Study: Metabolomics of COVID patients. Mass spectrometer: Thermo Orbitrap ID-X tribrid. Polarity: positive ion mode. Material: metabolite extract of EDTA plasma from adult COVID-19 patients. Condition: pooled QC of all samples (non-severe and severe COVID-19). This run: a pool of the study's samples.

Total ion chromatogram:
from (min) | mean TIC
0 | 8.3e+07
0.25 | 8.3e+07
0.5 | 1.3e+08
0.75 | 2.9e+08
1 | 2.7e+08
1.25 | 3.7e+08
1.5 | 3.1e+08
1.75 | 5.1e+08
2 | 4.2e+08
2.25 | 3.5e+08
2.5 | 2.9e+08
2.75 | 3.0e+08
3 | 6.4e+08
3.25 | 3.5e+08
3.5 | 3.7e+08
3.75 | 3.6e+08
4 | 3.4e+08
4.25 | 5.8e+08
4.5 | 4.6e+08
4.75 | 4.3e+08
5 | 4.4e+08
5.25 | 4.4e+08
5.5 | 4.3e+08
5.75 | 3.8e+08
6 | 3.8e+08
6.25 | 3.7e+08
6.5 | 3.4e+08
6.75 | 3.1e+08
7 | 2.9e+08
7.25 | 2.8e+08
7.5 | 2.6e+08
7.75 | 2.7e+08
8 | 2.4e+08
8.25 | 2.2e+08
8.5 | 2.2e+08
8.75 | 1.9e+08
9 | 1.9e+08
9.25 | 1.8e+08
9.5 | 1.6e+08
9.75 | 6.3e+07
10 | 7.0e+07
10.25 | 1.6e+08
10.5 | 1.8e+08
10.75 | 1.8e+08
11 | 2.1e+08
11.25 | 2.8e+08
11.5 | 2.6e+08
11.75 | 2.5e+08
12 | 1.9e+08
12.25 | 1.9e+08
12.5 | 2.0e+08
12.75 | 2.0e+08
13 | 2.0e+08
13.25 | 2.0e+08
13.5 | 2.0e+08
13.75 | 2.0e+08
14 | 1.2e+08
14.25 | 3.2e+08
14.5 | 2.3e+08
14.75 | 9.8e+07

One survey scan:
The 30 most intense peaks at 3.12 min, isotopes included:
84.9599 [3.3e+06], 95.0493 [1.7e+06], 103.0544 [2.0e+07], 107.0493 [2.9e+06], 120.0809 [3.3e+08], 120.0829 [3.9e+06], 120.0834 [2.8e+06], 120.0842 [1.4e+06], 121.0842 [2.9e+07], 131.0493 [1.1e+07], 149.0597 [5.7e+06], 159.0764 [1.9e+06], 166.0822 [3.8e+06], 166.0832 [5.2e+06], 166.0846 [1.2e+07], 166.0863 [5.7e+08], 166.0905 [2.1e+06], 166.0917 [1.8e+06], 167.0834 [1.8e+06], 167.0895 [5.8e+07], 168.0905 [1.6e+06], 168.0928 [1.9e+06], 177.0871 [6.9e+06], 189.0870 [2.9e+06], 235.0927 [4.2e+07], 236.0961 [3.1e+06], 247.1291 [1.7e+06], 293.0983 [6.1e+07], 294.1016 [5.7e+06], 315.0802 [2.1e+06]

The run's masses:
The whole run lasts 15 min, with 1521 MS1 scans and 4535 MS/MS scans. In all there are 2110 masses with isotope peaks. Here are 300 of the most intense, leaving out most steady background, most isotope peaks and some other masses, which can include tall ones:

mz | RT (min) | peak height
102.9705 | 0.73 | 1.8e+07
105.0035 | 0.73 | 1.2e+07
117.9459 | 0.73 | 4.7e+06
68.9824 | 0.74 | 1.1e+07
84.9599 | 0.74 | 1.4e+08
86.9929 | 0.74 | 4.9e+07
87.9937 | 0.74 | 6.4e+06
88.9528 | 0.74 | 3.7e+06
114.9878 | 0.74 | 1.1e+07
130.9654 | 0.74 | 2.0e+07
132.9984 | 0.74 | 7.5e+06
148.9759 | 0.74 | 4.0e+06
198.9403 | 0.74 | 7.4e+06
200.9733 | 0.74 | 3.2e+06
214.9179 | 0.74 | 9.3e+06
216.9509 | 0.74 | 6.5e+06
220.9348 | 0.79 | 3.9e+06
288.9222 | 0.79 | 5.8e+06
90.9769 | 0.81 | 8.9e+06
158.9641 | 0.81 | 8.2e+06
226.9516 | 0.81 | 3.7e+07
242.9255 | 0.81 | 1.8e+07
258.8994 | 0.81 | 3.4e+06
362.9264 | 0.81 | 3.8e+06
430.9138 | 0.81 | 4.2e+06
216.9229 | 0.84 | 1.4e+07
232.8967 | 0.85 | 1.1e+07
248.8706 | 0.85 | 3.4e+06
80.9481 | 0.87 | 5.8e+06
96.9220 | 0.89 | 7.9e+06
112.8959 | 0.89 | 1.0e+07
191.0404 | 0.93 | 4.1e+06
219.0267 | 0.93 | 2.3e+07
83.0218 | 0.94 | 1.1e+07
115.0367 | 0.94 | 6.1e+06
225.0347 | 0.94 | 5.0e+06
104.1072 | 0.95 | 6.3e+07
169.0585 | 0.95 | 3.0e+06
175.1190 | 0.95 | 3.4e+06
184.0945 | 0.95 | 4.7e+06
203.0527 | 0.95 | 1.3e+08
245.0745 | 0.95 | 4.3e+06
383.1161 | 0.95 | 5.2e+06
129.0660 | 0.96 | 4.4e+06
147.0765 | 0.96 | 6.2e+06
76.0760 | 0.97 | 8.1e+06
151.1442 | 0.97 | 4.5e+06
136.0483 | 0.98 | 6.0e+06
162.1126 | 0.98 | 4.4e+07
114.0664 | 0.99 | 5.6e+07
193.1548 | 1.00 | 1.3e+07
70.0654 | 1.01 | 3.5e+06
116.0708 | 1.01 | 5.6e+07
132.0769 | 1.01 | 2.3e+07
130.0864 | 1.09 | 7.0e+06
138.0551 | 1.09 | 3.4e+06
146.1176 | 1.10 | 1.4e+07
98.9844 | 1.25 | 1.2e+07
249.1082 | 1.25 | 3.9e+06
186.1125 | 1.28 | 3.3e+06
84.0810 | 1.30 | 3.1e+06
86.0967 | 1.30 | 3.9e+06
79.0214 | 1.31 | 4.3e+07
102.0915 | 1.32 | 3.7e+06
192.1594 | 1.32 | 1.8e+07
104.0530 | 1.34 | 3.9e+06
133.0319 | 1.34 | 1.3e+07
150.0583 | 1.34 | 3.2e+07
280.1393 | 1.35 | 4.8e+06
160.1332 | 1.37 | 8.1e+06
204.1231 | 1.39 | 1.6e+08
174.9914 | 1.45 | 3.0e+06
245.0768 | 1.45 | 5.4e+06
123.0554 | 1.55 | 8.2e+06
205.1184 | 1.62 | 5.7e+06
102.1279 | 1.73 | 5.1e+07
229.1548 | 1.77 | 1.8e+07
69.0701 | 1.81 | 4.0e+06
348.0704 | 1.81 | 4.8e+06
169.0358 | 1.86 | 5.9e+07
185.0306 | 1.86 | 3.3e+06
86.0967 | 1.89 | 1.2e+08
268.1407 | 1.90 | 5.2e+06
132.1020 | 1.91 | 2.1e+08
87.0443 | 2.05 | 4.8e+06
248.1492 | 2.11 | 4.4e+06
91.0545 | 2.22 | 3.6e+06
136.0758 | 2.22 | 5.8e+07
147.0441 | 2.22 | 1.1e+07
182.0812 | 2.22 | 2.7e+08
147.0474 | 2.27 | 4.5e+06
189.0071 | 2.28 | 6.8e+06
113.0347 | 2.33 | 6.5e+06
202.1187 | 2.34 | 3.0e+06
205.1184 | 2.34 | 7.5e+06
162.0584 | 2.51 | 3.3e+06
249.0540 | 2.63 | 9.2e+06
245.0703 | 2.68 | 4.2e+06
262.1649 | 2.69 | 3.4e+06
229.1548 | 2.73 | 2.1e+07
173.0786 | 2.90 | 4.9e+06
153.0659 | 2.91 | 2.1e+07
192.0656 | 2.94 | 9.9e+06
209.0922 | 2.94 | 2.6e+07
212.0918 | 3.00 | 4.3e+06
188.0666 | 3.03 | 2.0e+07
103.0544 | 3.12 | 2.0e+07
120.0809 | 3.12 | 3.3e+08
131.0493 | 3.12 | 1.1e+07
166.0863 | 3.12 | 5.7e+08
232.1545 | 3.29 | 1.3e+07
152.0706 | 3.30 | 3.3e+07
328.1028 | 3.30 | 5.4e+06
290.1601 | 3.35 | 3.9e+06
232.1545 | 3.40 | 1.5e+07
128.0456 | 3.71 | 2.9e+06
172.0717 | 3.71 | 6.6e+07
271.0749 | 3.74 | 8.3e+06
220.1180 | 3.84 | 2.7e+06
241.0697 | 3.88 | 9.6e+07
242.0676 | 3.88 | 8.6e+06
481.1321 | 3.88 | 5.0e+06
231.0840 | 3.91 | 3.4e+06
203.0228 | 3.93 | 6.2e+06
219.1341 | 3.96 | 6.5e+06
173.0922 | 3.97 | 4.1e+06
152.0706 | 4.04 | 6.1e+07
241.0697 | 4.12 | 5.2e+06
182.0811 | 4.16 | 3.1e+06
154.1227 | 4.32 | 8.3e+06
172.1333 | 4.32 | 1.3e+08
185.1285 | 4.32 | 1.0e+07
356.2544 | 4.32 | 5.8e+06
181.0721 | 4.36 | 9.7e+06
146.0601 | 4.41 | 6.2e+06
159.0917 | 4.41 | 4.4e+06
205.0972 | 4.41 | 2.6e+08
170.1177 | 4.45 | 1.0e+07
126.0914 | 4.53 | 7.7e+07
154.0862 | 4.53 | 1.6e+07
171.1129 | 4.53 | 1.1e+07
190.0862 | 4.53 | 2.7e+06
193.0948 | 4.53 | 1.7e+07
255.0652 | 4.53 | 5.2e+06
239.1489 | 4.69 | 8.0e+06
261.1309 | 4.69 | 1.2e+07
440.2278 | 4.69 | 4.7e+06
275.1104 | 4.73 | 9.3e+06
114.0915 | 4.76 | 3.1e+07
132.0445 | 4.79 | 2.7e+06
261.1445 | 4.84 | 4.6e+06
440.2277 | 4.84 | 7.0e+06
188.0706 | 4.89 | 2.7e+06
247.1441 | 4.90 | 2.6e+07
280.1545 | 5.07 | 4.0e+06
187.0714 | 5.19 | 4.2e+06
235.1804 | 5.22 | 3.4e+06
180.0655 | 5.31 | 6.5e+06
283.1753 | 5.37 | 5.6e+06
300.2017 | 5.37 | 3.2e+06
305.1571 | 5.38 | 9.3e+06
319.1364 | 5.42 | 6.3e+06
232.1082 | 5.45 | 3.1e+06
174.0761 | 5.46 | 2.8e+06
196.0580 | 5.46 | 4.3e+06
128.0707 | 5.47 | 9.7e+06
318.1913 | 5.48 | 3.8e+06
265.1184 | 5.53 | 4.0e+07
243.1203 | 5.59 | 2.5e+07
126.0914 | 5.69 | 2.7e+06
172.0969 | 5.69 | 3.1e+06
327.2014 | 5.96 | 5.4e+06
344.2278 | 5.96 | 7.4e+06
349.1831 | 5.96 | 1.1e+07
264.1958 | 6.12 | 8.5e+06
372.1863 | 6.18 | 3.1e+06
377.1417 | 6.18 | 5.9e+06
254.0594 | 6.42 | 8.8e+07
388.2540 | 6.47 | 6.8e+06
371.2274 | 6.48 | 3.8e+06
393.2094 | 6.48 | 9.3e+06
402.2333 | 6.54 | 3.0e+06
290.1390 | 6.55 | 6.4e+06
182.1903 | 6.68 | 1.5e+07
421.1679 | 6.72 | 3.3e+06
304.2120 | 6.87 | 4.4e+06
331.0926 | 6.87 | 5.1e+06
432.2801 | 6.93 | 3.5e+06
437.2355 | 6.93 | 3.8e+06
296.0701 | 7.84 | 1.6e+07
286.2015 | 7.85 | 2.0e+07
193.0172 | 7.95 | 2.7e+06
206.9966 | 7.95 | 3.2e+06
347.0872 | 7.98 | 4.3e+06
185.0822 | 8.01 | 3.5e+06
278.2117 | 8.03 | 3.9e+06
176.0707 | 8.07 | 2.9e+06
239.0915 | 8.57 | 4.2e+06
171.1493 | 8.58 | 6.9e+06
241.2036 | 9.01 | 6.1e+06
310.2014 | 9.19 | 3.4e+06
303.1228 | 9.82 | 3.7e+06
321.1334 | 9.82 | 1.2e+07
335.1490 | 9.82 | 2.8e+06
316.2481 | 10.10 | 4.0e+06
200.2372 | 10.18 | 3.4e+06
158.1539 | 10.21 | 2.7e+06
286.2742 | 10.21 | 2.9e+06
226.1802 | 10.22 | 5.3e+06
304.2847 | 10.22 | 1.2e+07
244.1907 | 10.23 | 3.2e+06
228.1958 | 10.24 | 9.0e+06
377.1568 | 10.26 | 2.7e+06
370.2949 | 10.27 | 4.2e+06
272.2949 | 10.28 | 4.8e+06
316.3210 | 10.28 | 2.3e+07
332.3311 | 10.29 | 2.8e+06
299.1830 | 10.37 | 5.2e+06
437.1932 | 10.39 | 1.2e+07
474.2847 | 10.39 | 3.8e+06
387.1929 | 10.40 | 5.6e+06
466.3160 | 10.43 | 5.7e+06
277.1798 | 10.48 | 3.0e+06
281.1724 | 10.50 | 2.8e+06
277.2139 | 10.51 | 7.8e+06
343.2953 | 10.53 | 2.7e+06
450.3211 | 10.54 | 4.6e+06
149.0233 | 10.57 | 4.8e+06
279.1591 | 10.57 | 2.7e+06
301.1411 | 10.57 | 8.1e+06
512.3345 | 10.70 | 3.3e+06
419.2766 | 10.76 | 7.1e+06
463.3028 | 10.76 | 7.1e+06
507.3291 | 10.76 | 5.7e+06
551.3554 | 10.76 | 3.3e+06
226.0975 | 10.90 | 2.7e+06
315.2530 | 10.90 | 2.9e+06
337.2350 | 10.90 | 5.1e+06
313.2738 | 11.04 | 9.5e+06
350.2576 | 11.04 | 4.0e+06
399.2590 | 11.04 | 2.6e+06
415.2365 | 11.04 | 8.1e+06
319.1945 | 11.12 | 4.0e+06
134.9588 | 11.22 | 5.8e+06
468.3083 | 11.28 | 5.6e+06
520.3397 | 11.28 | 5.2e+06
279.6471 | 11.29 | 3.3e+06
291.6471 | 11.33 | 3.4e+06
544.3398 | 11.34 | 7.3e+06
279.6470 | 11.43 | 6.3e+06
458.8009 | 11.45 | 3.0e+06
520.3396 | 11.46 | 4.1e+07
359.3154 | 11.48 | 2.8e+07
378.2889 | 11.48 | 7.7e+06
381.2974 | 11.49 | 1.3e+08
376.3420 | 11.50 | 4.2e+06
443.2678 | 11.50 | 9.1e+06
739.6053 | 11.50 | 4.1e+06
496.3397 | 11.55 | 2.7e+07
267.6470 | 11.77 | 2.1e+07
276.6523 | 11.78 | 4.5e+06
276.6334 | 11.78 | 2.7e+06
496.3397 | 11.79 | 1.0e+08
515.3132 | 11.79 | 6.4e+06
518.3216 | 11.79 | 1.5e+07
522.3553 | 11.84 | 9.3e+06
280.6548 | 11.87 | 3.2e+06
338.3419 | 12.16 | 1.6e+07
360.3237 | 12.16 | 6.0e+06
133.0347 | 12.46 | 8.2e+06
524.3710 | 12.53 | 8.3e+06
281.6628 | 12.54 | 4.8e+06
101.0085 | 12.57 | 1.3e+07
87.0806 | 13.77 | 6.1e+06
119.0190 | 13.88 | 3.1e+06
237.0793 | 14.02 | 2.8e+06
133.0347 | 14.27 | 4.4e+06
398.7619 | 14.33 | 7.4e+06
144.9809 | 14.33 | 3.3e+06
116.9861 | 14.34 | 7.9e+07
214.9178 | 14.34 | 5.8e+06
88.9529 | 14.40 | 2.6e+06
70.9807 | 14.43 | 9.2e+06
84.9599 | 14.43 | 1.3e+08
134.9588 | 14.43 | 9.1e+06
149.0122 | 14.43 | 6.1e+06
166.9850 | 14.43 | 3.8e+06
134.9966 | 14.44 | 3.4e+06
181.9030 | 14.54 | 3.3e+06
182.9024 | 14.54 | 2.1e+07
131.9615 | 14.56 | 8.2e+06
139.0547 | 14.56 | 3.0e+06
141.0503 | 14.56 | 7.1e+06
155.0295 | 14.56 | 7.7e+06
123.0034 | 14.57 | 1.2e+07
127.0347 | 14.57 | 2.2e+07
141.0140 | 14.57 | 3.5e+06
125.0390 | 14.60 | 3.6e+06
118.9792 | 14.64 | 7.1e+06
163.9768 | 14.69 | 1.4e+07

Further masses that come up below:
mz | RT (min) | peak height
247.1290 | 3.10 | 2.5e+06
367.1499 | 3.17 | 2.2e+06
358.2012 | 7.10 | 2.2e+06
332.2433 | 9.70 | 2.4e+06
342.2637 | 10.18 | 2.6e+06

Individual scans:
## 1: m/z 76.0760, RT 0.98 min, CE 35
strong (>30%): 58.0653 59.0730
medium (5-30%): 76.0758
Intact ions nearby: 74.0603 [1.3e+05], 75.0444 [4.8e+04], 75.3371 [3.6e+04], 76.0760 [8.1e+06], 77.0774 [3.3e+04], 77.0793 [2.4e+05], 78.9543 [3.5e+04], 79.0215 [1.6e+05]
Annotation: [M+H]+ of C3H9NO, probably Trimethylamine N-oxide, C[N+](C)(C)[O-].
Peaks: 58.0653 = C3H8N+ loss of H2O | 76.0758 = precursor
Ranked candidates for C3H9NO [M+H]+: 90% Trimethylamine N-oxide, C[N+](C)(C)[O-] | 10% not listed

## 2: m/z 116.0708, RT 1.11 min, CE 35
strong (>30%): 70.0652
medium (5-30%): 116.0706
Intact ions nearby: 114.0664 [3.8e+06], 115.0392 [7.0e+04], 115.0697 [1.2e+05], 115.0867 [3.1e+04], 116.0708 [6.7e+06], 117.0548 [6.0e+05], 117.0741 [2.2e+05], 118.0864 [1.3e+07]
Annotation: Best structure, with high confidence: Proline, O=C(O)C1CCCN1 (C5H9NO2, [M+H]+). Likely class: Carboxylic acids and derivatives. A better scan would help confirm this.
Peaks: 70.0652 = C4H8N+ pyrrolinium (proline/pyrrolidine immonium) | 116.0706 = precursor
Ranked candidates for C5H9NO2 [M+H]+: 90% Proline, O=C(O)C1CCCN1 | 10% not listed

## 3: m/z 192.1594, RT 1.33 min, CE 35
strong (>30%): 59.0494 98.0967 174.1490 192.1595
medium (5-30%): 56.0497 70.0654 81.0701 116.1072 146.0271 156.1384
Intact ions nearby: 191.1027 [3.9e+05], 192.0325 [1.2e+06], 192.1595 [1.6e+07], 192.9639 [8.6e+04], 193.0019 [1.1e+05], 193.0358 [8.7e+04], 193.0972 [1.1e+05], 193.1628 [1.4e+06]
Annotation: Triisopropanolamine, C9H21NO3, [M+H]+, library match (level 2). SMILES CC(O)CN(CC(C)O)CC(C)O.
Peaks: 56.0497 = C3H6N+ | 59.0494 = C3H7O+ loss of C6H15NO2 | 70.0654 = C4H8N+ | 81.0701 = C6H9+ | 98.0967 = C6H12N+ | 116.1072 = C6H14NO+ loss of C3H8O2 | 156.1384 = C9H18NO+ loss of 2 H2O | 174.1490 = C9H20NO2+ loss of H2O | 192.1595 = precursor

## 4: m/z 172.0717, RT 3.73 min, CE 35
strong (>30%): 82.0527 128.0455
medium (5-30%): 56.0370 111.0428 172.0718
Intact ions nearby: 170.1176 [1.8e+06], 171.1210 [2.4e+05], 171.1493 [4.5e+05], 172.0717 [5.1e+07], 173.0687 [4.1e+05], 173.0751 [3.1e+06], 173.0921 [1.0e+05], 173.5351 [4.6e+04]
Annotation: Neutral formula C6H9N3O3 ([M+H]+); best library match Metronidazole, SMILES Cc1ncc([N+](=O)[O-])n1CCO.
Peaks: 128.0455 = C4H6N3O2+ loss of C2H4O | 172.0718 = precursor

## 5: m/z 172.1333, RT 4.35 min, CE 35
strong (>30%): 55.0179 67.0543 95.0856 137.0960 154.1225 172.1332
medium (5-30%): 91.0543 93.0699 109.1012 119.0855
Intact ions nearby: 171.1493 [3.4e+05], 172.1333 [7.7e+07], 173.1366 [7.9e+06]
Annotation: [M+H]+, C9H17NO2, C1CCC(CN)(CC(=O)O)CC1, gabapentin [level 2].
Peaks: 55.0179 = C3H3O+ loss of C6H15NO | 67.0543 = C5H7+ loss of C4H11NO2 | 91.0543 = C7H7+ | 93.0699 = C7H9+ | 95.0856 = C7H11+ loss of C2H7NO2 | 109.1012 = C8H13+ loss of CH5NO2 | 119.0855 = C9H11+ loss of 2 H2O + NH3 | 137.0960 = C9H13O+ loss of H2O + NH3 | 154.1225 = C9H16NO+ loss of H2O | 172.1332 = precursor

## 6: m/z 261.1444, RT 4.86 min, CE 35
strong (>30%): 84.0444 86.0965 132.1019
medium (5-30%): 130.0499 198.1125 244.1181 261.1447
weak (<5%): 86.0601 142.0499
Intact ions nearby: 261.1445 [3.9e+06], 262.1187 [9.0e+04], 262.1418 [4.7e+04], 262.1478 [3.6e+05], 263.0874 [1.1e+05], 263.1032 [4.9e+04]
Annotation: gamma-Glutamylleucine, C11H20N2O5, [M+H]+, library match (level 2). SMILES CC(C)CC(N=C(O)CCC(N)C(=O)O)C(=O)O Isomers are not excluded.
Peaks: 84.0444 = C4H6NO+ loss of C7H15NO4 | 86.0601 = C4H8NO+ loss of C7H13NO4 | 86.0965 = C5H12N+ loss of C6H9NO5 | 130.0499 = C5H8NO3+ loss of C6H13NO2 | 132.1019 = C6H14NO2+ loss of C5H7NO3 | 142.0499 = C6H8NO3+ loss of C5H13NO2 | 198.1125 = C10H16NO3+ loss of CH5NO2 | 244.1181 = C11H18NO5+ loss of NH3 | 261.1447 = precursor

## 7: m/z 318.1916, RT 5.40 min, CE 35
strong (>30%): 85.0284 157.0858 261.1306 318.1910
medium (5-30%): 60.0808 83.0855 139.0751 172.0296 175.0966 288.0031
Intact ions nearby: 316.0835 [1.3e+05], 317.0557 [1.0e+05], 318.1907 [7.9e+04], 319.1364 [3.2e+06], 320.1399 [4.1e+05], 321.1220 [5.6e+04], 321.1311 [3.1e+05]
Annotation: [M+H]+ of CAR 8:1;O2, C15H27NO6 (rule-based lipid annotation).
Peaks: 60.0808 = C3H10N+ | 83.0855 = C6H11+ | 85.0284 = C4H5O2+ | 139.0751 = C8H11O2+ loss of C7H17NO4 | 157.0858 = C8H13O3+ loss of C7H15NO3 | 175.0966 = C8H15O4+ loss of C7H13NO2 | 318.1910 = precursor

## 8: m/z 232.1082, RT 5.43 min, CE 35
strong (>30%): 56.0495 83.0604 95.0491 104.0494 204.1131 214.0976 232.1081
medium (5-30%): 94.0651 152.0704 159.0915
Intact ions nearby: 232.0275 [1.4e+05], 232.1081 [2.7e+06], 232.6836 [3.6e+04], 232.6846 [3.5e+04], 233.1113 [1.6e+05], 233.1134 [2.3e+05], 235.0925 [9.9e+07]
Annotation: Level 2: 4-Formylaminoantipyrine | C12H13N3O2 | [M+H]+ | Cc1c(NC=O)c(=O)n(-c2ccccc2)n1C.
Peaks: 56.0495 = C3H6N+ loss of C9H8N2O2 | 83.0604 = C4H7N2+ loss of C8H7NO2 | 94.0651 = C6H8N+ loss of C6H6N2O2 | 95.0491 = C6H7O+ loss of C6H7N3O | 104.0494 = C7H6N+ loss of C5H8N2O2 | 159.0915 = C10H11N2+ loss of C2H3NO2 | 204.1131 = C11H14N3O+ loss of CO | 214.0976 = C12H12N3O+ loss of H2O | 232.1081 = precursor

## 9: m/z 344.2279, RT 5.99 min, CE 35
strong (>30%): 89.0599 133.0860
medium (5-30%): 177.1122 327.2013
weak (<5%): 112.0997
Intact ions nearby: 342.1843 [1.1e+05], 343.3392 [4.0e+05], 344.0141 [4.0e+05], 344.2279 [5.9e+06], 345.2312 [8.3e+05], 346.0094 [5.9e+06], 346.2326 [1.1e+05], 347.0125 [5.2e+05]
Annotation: Best structure, with high confidence: heptaethylene glycol, OCCOCCOCCOCCOCCOCCOCCO (C14H30O8, [M+NH4]+).
Peaks: 89.0599 = C4H9O2+ (*CCOCCO) | 133.0860 = C6H13O3+ (*CCOCCOCCO) | 177.1122 = C8H17O4+ (*CCOCCOCCOCCO) | 327.2013 = C14H31O8+ loss of NH3
Ranked candidates for C14H30O8 [M+NH4]+: 96% heptaethylene glycol, OCCOCCOCCOCCOCCOCCOCCO | 4% not listed

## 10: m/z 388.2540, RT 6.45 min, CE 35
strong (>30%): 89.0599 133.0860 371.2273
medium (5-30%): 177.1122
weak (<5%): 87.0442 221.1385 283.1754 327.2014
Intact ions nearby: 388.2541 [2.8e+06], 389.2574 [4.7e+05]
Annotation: Best structure, with high confidence: Octaethylene glycol, OCCOCCOCCOCCOCCOCCOCCOCCO (C16H34O9, [M+NH4]+).
Peaks: 87.0442 = C4H7O2+ | 89.0599 = C4H9O2+ (*CCOCCO) | 133.0860 = C6H13O3+ (*CCOCCOCCO) | 177.1122 = C8H17O4+ (*CCOCCOCCOCCO) | 371.2273 = C16H35O9+ loss of NH3
Ranked candidates for C16H34O9 [M+NH4]+: 92% Octaethylene glycol, OCCOCCOCCOCCOCCOCCOCCOCCO | 8% not listed

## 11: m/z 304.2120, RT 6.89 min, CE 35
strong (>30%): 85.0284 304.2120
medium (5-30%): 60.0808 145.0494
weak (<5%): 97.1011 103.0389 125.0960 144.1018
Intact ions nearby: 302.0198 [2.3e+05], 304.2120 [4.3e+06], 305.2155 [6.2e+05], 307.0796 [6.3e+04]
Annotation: [M+H]+ of CAR 8:0;O, C15H29NO5 (rule-based lipid annotation).
Peaks: 60.0808 = C3H10N+ | 85.0284 = C4H5O2+ | 125.0960 = C8H13O+ loss of C7H17NO4 | 145.0494 = C6H9O4+ loss of C9H21NO | 304.2120 = precursor

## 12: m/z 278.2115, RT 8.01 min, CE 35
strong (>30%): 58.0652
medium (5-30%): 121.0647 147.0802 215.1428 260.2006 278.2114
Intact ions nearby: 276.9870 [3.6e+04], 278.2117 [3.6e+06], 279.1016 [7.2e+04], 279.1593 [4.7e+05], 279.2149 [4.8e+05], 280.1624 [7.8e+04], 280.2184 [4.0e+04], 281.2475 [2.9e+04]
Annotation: [M+H]+, C17H27NO2, COc1ccc(C(CN(C)C)C2(O)CCCCC2)cc1, Venlafaxine [level 2] Ambiguous: Zenidolol (Cc1ccc(OCC(O)C(C)NC(C)C)c2c1CCC2) fits too.
Peaks: 58.0652 = C3H8N+ | 121.0647 = C8H9O+ loss of C9H19NO | 147.0802 = C10H11O+ loss of C7H17NO | 215.1428 = C15H19O+ | 260.2006 = C17H26NO+ loss of H2O | 278.2114 = precursor

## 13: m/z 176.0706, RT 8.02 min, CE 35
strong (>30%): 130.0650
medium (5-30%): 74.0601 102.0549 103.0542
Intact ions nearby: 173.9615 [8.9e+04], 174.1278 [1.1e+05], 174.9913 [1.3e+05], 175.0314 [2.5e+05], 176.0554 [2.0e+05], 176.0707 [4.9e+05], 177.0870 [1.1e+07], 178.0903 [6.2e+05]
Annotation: Tentatively Indole-3-acetic acid, O=C(O)Cc1c[nH]c2ccccc12 (C10H9NO2, [M+H]+). Likely class: Indoles and derivatives.
Peaks: 103.0542 = C8H7+ loss of C2H3NO2 | 130.0650 = C9H8N+ loss of CH2O2
Ranked candidates for C10H9NO2 [M+H]+: 58% Indole-3-acetic acid, O=C(O)Cc1c[nH]c2ccccc12 | 42% not listed

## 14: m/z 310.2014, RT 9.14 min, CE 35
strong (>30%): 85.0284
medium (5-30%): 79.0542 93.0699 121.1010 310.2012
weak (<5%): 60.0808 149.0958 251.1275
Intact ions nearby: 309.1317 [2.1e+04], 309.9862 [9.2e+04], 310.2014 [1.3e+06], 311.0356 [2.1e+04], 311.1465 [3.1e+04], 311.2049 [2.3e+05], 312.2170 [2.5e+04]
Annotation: Level 3: CAR 10:3 | C17H27NO4 | [M+H]+.
Peaks: 79.0542 = C6H7+ | 85.0284 = C4H5O2+ | 93.0699 = C7H9+ | 121.1010 = C9H13+ loss of C8H15NO4 | 251.1275 = C14H19O4+ loss of C3H9N | 310.2012 = precursor

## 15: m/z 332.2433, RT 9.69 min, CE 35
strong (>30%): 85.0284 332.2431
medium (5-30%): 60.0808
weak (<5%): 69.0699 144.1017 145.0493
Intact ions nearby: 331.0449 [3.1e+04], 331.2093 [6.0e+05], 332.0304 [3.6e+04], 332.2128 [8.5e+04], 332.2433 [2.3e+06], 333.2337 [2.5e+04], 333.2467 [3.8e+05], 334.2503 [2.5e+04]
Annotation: acylcarnitine; CAR 10:0;O; C17H33NO5; [M+H]+.
Peaks: 60.0808 = C3H10N+ | 85.0284 = C4H5O2+ | 145.0493 = C6H9O4+ loss of C11H25NO | 332.2431 = precursor

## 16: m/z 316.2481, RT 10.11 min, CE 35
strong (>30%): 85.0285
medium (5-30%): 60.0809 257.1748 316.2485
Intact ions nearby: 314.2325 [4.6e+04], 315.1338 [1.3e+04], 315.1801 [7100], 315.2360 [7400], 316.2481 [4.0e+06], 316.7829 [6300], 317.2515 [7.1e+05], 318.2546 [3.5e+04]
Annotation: C17H33NO4, seen as [M+H]+: CAR 10:0. The spectrum gives chain length, not branching or attachment site.
Peaks: 60.0809 = C3H10N+ | 85.0285 = C4H5O2+ | 257.1748 = C14H25O4+ loss of C3H9N | 316.2485 = precursor

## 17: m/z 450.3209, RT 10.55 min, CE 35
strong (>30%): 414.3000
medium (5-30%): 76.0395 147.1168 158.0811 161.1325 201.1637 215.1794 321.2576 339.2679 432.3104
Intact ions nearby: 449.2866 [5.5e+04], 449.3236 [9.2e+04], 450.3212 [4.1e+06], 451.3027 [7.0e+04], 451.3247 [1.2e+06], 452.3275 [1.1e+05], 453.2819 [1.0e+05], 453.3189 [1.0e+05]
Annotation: Level 2: Glycoursodeoxycholic acid | C26H43NO5 | [M+H]+ | CC(CCC(=O)NCC(=O)O)C1CCC2C3C(O)CC4CC(O)CCC4(C)C3CCC12C Alternative with the same formula: glycodeoxycholic acid (CC(CCC(=O)NCC(=O)O)C1CCC2C3CCC4CC(O)CCC4(C)C3CC(O)C12C).
Peaks: 76.0395 = C2H6NO2+ | 147.1168 = C11H15+ | 158.0811 = C7H12NO3+ | 161.1325 = C12H17+ | 201.1637 = C15H21+ | 215.1794 = C16H23+ | 321.2576 = C24H33+ | 339.2679 = C24H35O+ | 414.3000 = C26H40NO3+ loss of 2 H2O | 432.3104 = C26H42NO4+ loss of H2O

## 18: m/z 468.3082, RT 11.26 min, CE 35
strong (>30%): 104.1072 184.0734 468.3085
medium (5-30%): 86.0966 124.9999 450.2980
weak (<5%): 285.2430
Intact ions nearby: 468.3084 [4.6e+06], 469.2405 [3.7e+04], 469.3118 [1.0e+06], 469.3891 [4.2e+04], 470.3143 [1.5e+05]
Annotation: lysophosphatidylcholine; LPC 14:0; C22H46NO7P; [M+H]+.
Peaks: 86.0966 = C5H12N+ | 104.1072 = C5H14NO+ | 124.9999 = C2H6O4P+ | 184.0734 = C5H15NO4P+ | 285.2430 = C17H33O3+ loss of C5H14NO4P | 450.2980 = C22H45NO6P+ loss of H2O | 468.3085 = precursor

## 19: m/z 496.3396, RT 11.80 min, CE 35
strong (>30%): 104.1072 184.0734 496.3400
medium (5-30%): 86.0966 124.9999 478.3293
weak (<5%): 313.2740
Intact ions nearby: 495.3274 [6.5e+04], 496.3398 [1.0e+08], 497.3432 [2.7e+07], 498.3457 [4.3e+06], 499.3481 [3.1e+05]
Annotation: LPC 16:0, C24H50NO7P, [M+H]+; lysophosphatidylcholine by its class-specific fragments.
Peaks: 86.0966 = C5H12N+ | 104.1072 = C5H14NO+ | 124.9999 = C2H6O4P+ | 184.0734 = C5H15NO4P+ | 478.3293 = C24H49NO6P+ loss of H2O | 496.3400 = precursor

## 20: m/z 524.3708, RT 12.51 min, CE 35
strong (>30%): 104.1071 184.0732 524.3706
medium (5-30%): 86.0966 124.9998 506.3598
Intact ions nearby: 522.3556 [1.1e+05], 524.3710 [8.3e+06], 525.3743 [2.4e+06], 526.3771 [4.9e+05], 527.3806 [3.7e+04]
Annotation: Lipid: LPC 18:0 (C26H54NO7P, [M+H]+).
Peaks: 86.0966 = C5H12N+ | 104.1071 = C5H14NO+ | 124.9998 = C2H6O4P+ | 184.0732 = C5H15NO4P+ | 506.3598 = C26H53NO6P+ loss of H2O | 524.3706 = precursor

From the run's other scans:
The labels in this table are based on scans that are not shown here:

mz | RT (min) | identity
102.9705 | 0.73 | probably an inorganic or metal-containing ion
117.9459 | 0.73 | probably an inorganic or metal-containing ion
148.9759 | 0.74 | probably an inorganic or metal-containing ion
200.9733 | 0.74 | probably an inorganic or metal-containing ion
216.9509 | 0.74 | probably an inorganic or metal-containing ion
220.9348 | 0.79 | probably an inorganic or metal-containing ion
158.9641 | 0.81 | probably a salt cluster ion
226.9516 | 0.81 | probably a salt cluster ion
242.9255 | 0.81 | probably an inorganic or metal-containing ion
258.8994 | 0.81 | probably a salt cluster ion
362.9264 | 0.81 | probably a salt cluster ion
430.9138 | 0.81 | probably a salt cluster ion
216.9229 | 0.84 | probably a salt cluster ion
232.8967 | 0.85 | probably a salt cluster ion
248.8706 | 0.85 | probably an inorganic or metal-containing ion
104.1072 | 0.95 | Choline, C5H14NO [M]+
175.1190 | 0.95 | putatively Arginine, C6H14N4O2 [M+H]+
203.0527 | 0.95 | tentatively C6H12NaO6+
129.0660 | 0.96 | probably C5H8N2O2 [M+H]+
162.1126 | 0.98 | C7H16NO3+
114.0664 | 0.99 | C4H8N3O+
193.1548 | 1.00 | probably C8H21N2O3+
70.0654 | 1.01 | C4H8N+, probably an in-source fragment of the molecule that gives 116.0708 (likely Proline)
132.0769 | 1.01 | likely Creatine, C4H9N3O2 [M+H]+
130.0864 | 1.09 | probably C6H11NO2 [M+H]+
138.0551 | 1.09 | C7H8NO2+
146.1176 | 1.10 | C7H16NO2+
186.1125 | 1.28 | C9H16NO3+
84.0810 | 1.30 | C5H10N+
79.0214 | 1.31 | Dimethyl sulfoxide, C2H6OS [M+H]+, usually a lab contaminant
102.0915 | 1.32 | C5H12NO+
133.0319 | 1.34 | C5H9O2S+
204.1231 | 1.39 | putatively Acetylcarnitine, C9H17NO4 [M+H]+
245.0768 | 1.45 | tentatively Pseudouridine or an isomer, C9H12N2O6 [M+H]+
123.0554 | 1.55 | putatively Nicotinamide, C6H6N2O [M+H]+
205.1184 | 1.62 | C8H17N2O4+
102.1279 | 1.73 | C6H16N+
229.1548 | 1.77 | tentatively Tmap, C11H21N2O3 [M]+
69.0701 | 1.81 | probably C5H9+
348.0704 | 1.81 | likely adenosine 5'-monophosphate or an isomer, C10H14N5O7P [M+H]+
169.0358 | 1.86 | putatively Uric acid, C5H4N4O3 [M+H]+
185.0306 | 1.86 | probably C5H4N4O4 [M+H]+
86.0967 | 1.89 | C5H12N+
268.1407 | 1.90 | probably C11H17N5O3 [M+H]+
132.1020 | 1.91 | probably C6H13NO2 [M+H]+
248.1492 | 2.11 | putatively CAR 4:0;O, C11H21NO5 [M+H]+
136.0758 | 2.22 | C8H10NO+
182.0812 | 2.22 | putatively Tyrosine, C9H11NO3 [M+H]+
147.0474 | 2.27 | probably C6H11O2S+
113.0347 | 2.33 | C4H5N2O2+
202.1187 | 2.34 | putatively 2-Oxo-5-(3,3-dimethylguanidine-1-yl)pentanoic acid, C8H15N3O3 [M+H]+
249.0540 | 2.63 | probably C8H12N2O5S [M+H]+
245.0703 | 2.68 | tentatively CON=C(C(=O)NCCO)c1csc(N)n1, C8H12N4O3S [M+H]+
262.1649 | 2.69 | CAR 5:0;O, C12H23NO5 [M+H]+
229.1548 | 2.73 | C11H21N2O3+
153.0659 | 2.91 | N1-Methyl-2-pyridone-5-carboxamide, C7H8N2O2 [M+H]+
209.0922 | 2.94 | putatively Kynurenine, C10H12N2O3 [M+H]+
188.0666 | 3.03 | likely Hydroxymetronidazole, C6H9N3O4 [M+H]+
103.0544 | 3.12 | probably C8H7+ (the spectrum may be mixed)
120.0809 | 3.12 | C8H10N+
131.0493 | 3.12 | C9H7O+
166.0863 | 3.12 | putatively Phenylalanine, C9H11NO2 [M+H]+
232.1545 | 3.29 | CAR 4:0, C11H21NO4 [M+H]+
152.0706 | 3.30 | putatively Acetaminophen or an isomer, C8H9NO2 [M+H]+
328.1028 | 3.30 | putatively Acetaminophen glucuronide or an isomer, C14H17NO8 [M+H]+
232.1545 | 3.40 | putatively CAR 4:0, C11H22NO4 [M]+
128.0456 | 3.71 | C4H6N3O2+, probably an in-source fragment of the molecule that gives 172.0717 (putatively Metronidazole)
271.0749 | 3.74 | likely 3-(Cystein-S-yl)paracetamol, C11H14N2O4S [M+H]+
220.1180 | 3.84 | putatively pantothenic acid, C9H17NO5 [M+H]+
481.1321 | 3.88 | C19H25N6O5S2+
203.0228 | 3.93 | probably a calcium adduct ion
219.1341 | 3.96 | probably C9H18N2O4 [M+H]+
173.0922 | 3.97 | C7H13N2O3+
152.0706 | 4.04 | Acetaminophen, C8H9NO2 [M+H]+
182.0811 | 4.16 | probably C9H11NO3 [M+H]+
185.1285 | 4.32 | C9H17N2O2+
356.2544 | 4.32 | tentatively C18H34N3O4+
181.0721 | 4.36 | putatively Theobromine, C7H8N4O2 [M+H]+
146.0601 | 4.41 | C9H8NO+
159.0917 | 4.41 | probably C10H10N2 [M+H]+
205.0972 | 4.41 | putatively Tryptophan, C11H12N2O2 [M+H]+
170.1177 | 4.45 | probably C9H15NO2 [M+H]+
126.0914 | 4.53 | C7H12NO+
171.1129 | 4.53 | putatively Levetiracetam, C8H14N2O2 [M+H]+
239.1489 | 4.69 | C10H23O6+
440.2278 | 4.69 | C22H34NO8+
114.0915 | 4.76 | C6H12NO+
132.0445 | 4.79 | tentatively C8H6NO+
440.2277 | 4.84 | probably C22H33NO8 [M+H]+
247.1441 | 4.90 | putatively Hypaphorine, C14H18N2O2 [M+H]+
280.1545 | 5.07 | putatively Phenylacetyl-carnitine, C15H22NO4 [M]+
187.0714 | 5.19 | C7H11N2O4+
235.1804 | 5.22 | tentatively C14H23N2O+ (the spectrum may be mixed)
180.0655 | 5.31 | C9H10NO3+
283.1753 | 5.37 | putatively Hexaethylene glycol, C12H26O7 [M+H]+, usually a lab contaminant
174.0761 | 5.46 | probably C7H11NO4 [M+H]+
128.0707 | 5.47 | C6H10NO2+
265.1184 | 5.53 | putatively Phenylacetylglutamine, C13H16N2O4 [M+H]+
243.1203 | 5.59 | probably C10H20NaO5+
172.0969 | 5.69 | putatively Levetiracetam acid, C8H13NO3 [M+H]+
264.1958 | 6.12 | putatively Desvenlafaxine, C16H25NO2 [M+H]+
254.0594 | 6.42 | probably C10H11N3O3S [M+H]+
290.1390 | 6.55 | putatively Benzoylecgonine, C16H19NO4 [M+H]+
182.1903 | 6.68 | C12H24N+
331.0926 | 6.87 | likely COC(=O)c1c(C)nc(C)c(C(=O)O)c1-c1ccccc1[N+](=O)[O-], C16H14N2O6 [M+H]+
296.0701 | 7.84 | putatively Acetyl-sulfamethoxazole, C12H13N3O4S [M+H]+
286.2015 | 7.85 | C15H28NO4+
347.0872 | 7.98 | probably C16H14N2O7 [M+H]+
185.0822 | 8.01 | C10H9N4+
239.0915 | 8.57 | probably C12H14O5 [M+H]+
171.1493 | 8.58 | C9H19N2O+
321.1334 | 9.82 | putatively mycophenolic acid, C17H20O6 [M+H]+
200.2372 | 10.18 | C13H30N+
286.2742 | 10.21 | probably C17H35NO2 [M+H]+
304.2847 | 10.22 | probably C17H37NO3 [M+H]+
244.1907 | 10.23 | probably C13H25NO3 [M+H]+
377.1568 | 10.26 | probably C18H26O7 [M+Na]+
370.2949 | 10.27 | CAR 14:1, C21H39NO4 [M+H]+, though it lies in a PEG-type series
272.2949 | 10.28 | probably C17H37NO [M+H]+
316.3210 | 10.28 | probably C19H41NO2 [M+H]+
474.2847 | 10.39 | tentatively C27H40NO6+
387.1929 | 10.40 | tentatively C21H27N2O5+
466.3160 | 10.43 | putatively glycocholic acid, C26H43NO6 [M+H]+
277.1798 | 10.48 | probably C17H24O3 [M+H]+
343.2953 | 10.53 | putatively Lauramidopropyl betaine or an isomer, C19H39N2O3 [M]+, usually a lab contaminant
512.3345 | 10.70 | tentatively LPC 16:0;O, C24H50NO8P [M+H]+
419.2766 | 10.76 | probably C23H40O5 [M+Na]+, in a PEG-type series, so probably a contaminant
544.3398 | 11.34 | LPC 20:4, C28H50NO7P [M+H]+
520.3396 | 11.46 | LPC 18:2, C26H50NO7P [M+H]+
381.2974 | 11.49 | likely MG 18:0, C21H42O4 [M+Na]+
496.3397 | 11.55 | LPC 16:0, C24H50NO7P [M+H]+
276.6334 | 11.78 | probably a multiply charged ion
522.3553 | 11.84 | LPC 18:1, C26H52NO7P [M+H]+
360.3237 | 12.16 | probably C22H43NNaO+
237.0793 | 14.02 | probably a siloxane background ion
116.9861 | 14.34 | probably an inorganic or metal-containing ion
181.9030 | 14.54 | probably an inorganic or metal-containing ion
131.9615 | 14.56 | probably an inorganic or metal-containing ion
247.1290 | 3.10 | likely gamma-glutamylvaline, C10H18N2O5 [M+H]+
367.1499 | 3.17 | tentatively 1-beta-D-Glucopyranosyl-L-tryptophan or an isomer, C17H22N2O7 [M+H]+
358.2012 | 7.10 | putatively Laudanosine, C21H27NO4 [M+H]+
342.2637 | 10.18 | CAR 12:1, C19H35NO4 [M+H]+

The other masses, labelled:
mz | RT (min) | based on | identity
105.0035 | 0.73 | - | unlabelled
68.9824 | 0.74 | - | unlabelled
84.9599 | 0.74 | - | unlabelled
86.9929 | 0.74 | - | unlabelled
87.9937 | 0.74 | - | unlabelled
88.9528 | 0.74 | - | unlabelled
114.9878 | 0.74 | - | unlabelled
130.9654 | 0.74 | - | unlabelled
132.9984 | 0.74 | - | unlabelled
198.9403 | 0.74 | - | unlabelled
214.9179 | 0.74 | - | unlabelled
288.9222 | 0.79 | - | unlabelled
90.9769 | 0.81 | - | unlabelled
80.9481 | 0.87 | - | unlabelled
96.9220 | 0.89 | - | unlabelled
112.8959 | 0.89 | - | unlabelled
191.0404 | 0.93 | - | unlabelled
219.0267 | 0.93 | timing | probably [M+K]+ of the molecule that gives 203.0527 (tentatively C6H12O6)
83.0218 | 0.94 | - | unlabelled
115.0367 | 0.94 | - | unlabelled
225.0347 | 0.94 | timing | probably [M+2Na-H]+ of the molecule that gives 203.0527 (tentatively C6H12O6)
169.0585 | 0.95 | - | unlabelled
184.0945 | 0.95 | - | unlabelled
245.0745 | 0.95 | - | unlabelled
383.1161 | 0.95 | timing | probably [2M+Na]+ of the molecule that gives 203.0527 (tentatively C6H12O6)
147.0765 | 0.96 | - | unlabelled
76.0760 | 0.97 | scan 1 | likely Trimethylamine N-oxide, C3H9NO [M+H]+
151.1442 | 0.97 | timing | probably [2M+H]+ of the molecule that gives 76.0760 (likely Trimethylamine N-oxide)
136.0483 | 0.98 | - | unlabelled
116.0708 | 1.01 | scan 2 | likely Proline, C5H9NO2 [M+H]+
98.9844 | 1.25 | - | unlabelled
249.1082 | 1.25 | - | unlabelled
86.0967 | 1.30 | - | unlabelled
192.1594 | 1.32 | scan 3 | putatively Triisopropanolamine, C9H21NO3 [M+H]+, usually a lab contaminant
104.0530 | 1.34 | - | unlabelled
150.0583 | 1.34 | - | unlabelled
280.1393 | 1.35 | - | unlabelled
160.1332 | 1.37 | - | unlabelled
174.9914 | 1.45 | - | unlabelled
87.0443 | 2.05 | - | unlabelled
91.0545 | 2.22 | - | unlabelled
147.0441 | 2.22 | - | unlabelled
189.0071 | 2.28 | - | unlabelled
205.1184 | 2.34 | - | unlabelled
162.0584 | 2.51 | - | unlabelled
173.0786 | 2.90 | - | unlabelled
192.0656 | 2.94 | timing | probably [M+H-NH3]+ of the molecule that gives 209.0922 (putatively Kynurenine)
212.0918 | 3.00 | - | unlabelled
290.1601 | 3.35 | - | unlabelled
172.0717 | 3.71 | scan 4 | putatively Metronidazole, C6H9N3O3 [M+H]+
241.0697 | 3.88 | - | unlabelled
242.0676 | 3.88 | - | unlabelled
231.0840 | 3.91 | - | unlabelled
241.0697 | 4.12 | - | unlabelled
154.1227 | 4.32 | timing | probably [M+H-H2O]+ of the molecule that gives 172.1333 (putatively gabapentin)
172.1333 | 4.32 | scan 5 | putatively gabapentin, C9H17NO2 [M+H]+
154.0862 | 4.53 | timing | probably [M+H-NH3]+ of the molecule that gives 171.1129 (putatively Levetiracetam)
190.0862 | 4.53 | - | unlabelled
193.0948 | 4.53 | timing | probably [M+Na]+ of the molecule that gives 171.1129 (putatively Levetiracetam)
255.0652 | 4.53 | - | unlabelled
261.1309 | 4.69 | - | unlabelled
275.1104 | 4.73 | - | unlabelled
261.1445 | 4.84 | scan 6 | putatively gamma-Glutamylleucine or an isomer, C11H20N2O5 [M+H]+
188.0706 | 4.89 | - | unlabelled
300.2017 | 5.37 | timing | probably [M+NH4]+ of the molecule that gives 283.1753 (putatively Hexaethylene glycol), usually a lab contaminant
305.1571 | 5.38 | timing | probably [M+Na]+ of the molecule that gives 283.1753 (putatively Hexaethylene glycol), usually a lab contaminant
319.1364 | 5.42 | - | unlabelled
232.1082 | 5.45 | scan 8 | putatively 4-Formylaminoantipyrine, C12H13N3O2 [M+H]+
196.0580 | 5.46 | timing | probably [M+Na]+ of the molecule that gives 174.0761 (C7H11NO4)
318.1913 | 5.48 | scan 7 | CAR 8:1;O2, C15H27NO6 [M+H]+
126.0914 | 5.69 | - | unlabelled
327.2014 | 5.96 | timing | probably [M+H]+ of the molecule that gives 344.2278 (heptaethylene glycol), usually a lab contaminant
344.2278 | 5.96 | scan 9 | heptaethylene glycol, C14H30O8 [M+NH4]+, usually a lab contaminant
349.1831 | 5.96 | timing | probably [M+Na]+ of the molecule that gives 344.2278 (heptaethylene glycol), usually a lab contaminant
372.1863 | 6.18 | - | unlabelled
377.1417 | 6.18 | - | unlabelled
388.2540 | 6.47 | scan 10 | Octaethylene glycol, C16H34O9 [M+NH4]+, usually a lab contaminant
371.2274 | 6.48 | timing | probably [M+H]+ of the molecule that gives 388.2540 (Octaethylene glycol), usually a lab contaminant
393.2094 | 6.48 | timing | probably [M+Na]+ of the molecule that gives 388.2540 (Octaethylene glycol), usually a lab contaminant
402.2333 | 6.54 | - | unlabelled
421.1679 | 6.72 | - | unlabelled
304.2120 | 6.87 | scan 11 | CAR 8:0;O, C15H29NO5 [M+H]+
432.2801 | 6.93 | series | likely a PEG-type polymer or detergent, in a series with steps of C2H4O
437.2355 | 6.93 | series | likely a PEG-type polymer or detergent, in a series with steps of C2H4O
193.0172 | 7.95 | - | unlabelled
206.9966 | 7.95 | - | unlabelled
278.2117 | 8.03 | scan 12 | putatively Venlafaxine or an isomer, C17H27NO2 [M+H]+
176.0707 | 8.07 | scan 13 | tentatively Indole-3-acetic acid, C10H9NO2 [M+H]+
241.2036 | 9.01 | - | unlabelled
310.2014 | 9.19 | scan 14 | CAR 10:3, C17H27NO4 [M+H]+
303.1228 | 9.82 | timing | probably [M+H-H2O]+ of the molecule that gives 321.1334 (putatively mycophenolic acid)
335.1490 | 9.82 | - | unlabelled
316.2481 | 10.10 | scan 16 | putatively CAR 10:0, C17H33NO4 [M+H]+
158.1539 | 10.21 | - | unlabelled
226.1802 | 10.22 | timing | probably [M+H-H2O]+ of the molecule that gives 244.1907 (C13H25NO3)
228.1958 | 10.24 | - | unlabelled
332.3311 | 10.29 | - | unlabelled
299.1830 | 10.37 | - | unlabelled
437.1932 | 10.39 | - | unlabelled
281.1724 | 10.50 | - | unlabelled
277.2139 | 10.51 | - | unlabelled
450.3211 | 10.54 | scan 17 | putatively Glycoursodeoxycholic acid or an isomer, C26H43NO5 [M+H]+
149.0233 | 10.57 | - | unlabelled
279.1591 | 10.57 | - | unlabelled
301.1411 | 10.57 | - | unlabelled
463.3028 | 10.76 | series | likely a PEG-type polymer or detergent, in a series with steps of C2H4O
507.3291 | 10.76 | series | likely a PEG-type polymer or detergent, in a series with steps of C2H4O
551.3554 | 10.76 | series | likely a PEG-type polymer or detergent, in a series with steps of C2H4O
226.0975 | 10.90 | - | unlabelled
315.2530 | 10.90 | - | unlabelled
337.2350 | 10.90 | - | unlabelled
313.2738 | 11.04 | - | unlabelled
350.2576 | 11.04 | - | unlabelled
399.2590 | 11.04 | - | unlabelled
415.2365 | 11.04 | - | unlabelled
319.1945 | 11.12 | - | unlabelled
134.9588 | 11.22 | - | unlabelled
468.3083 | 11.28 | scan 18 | LPC 14:0, C22H46NO7P [M+H]+
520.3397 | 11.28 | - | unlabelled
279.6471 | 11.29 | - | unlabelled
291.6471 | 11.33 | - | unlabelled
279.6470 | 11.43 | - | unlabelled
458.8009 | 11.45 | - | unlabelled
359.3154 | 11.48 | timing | probably [M+H]+ of the molecule that gives 381.2974 (likely MG 18:0)
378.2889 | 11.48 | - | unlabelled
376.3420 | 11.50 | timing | probably [M+NH4]+ of the molecule that gives 381.2974 (likely MG 18:0)
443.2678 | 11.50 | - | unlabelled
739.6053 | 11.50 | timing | probably [2M+Na]+ of the molecule that gives 381.2974 (likely MG 18:0)
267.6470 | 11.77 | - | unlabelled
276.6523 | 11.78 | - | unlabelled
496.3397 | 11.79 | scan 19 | LPC 16:0, C24H50NO7P [M+H]+
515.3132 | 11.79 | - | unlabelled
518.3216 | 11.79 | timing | probably [M+Na]+ of the molecule that gives 496.3397 (LPC 16:0)
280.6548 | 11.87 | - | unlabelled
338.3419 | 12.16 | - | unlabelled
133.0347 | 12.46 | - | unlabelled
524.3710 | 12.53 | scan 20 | LPC 18:0, C26H54NO7P [M+H]+
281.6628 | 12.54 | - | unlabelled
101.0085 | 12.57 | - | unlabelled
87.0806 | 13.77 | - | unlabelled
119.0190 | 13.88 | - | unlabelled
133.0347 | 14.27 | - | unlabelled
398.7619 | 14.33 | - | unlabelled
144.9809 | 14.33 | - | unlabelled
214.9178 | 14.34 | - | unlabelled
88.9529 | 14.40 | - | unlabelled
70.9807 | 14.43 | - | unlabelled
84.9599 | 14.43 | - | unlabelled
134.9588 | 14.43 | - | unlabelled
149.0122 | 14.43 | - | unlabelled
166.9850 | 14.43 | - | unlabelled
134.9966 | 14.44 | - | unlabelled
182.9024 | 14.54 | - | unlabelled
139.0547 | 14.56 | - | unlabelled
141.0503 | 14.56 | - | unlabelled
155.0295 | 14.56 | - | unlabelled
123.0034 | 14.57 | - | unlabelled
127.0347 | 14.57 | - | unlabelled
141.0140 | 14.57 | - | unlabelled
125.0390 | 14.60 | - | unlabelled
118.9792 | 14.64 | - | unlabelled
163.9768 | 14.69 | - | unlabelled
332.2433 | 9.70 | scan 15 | CAR 10:0;O, C17H33NO5 [M+H]+

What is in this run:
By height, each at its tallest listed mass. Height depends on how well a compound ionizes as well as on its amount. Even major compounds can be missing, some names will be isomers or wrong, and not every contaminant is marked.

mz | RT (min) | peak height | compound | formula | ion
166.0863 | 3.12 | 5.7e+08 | putatively Phenylalanine | C9H11NO2 | [M+H]+
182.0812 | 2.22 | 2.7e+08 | putatively Tyrosine | C9H11NO3 | [M+H]+
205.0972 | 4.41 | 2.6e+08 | putatively Tryptophan | C11H12N2O2 | [M+H]+
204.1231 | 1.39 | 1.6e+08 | putatively Acetylcarnitine | C9H17NO4 | [M+H]+
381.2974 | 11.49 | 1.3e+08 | likely MG 18:0 | C21H42O4 | [M+Na]+
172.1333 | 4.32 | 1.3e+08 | putatively gabapentin | C9H17NO2 | [M+H]+
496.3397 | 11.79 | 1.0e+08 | LPC 16:0 | C24H50NO7P | [M+H]+
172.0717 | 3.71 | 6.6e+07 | putatively Metronidazole | C6H9N3O3 | [M+H]+
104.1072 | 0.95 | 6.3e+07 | Choline | C5H14NO | [M]+
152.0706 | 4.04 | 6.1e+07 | Acetaminophen | C8H9NO2 | [M+H]+
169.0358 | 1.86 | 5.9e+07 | putatively Uric acid | C5H4N4O3 | [M+H]+
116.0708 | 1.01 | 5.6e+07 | likely Proline | C5H9NO2 | [M+H]+
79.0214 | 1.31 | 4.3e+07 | Dimethyl sulfoxide, usually a lab contaminant | C2H6OS | [M+H]+
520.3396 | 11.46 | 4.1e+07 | LPC 18:2 | C26H50NO7P | [M+H]+
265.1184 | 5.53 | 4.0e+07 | putatively Phenylacetylglutamine | C13H16N2O4 | [M+H]+
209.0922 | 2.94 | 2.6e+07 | putatively Kynurenine | C10H12N2O3 | [M+H]+
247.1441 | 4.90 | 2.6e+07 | putatively Hypaphorine | C14H18N2O2 | [M+H]+
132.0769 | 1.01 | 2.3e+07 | likely Creatine | C4H9N3O2 | [M+H]+
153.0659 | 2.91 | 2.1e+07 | N1-Methyl-2-pyridone-5-carboxamide | C7H8N2O2 | [M+H]+
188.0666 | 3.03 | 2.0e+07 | likely Hydroxymetronidazole | C6H9N3O4 | [M+H]+
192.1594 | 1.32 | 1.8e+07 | putatively Triisopropanolamine, usually a lab contaminant | C9H21NO3 | [M+H]+
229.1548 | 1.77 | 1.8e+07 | tentatively Tmap | C11H21N2O3 | [M]+
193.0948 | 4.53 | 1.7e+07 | putatively Levetiracetam | C8H14N2O2 | probably [M+Na]+
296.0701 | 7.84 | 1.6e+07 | putatively Acetyl-sulfamethoxazole | C12H13N3O4S | [M+H]+
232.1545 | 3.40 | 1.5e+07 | putatively CAR 4:0 | C11H22NO4 | [M]+
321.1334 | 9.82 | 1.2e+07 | putatively mycophenolic acid | C17H20O6 | [M+H]+
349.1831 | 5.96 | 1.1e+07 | heptaethylene glycol, usually a lab contaminant | C14H30O8 | probably [M+Na]+
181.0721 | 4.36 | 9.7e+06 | putatively Theobromine | C7H8N4O2 | [M+H]+
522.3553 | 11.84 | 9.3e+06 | LPC 18:1 | C26H52NO7P | [M+H]+
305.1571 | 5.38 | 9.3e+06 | putatively Hexaethylene glycol, usually a lab contaminant | C12H26O7 | probably [M+Na]+
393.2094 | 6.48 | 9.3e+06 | Octaethylene glycol, usually a lab contaminant | C16H34O9 | probably [M+Na]+
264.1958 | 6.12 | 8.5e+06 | putatively Desvenlafaxine | C16H25NO2 | [M+H]+
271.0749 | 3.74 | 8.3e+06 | likely 3-(Cystein-S-yl)paracetamol | C11H14N2O4S | [M+H]+
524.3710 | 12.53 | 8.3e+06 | LPC 18:0 | C26H54NO7P | [M+H]+
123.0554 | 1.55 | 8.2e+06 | putatively Nicotinamide | C6H6N2O | [M+H]+
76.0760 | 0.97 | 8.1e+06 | likely Trimethylamine N-oxide | C3H9NO | [M+H]+
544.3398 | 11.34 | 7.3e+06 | LPC 20:4 | C28H50NO7P | [M+H]+
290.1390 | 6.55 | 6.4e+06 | putatively Benzoylecgonine | C16H19NO4 | [M+H]+
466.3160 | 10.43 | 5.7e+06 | putatively glycocholic acid | C26H43NO6 | [M+H]+
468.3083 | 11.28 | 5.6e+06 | LPC 14:0 | C22H46NO7P | [M+H]+
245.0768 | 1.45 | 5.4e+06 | tentatively Pseudouridine or an isomer | C9H12N2O6 | [M+H]+
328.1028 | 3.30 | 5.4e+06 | putatively Acetaminophen glucuronide or an isomer | C14H17NO8 | [M+H]+
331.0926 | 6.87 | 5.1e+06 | likely COC(=O)c1c(C)nc(C)c(C(=O)O)c1-c1ccccc1[N+](=O)[O-] | C16H14N2O6 | [M+H]+
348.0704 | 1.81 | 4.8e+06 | likely adenosine 5'-monophosphate or an isomer | C10H14N5O7P | [M+H]+
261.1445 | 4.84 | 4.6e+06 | putatively gamma-Glutamylleucine or an isomer | C11H20N2O5 | [M+H]+
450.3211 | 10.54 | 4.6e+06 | putatively Glycoursodeoxycholic acid or an isomer | C26H43NO5 | [M+H]+
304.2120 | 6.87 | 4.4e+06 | CAR 8:0;O | C15H29NO5 | [M+H]+
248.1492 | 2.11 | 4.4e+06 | putatively CAR 4:0;O | C11H21NO5 | [M+H]+
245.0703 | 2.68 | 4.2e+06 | tentatively CON=C(C(=O)NCCO)c1csc(N)n1 | C8H12N4O3S | [M+H]+
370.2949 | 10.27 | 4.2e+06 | CAR 14:1 | C21H39NO4 | [M+H]+
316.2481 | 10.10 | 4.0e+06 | putatively CAR 10:0 | C17H33NO4 | [M+H]+
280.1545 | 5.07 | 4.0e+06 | putatively Phenylacetyl-carnitine | C15H22NO4 | [M]+
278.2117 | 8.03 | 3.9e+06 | putatively Venlafaxine or an isomer | C17H27NO2 | [M+H]+
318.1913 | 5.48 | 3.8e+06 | CAR 8:1;O2 | C15H27NO6 | [M+H]+
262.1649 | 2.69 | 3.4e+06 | CAR 5:0;O | C12H23NO5 | [M+H]+
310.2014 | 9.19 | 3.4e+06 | CAR 10:3 | C17H27NO4 | [M+H]+
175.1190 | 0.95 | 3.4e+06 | putatively Arginine | C6H14N4O2 | [M+H]+
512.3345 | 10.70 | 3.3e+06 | tentatively LPC 16:0;O | C24H50NO8P | [M+H]+
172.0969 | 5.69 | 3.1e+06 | putatively Levetiracetam acid | C8H13NO3 | [M+H]+
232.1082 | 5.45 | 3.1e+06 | putatively 4-Formylaminoantipyrine | C12H13N3O2 | [M+H]+
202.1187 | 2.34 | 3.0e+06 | putatively 2-Oxo-5-(3,3-dimethylguanidine-1-yl)pentanoic acid | C8H15N3O3 | [M+H]+
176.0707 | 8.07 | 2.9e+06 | tentatively Indole-3-acetic acid | C10H9NO2 | [M+H]+
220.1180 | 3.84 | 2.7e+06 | putatively pantothenic acid | C9H17NO5 | [M+H]+
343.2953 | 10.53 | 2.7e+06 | putatively Lauramidopropyl betaine or an isomer, usually a lab contaminant | C19H39N2O3 | [M]+
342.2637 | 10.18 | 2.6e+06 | CAR 12:1 | C19H35NO4 | [M+H]+
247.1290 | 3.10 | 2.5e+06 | likely gamma-glutamylvaline | C10H18N2O5 | [M+H]+
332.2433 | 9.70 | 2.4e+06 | CAR 10:0;O | C17H33NO5 | [M+H]+
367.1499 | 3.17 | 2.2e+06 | tentatively 1-beta-D-Glucopyranosyl-L-tryptophan or an isomer | C17H22N2O7 | [M+H]+
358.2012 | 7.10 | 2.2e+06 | putatively Laudanosine | C21H27NO4 | [M+H]+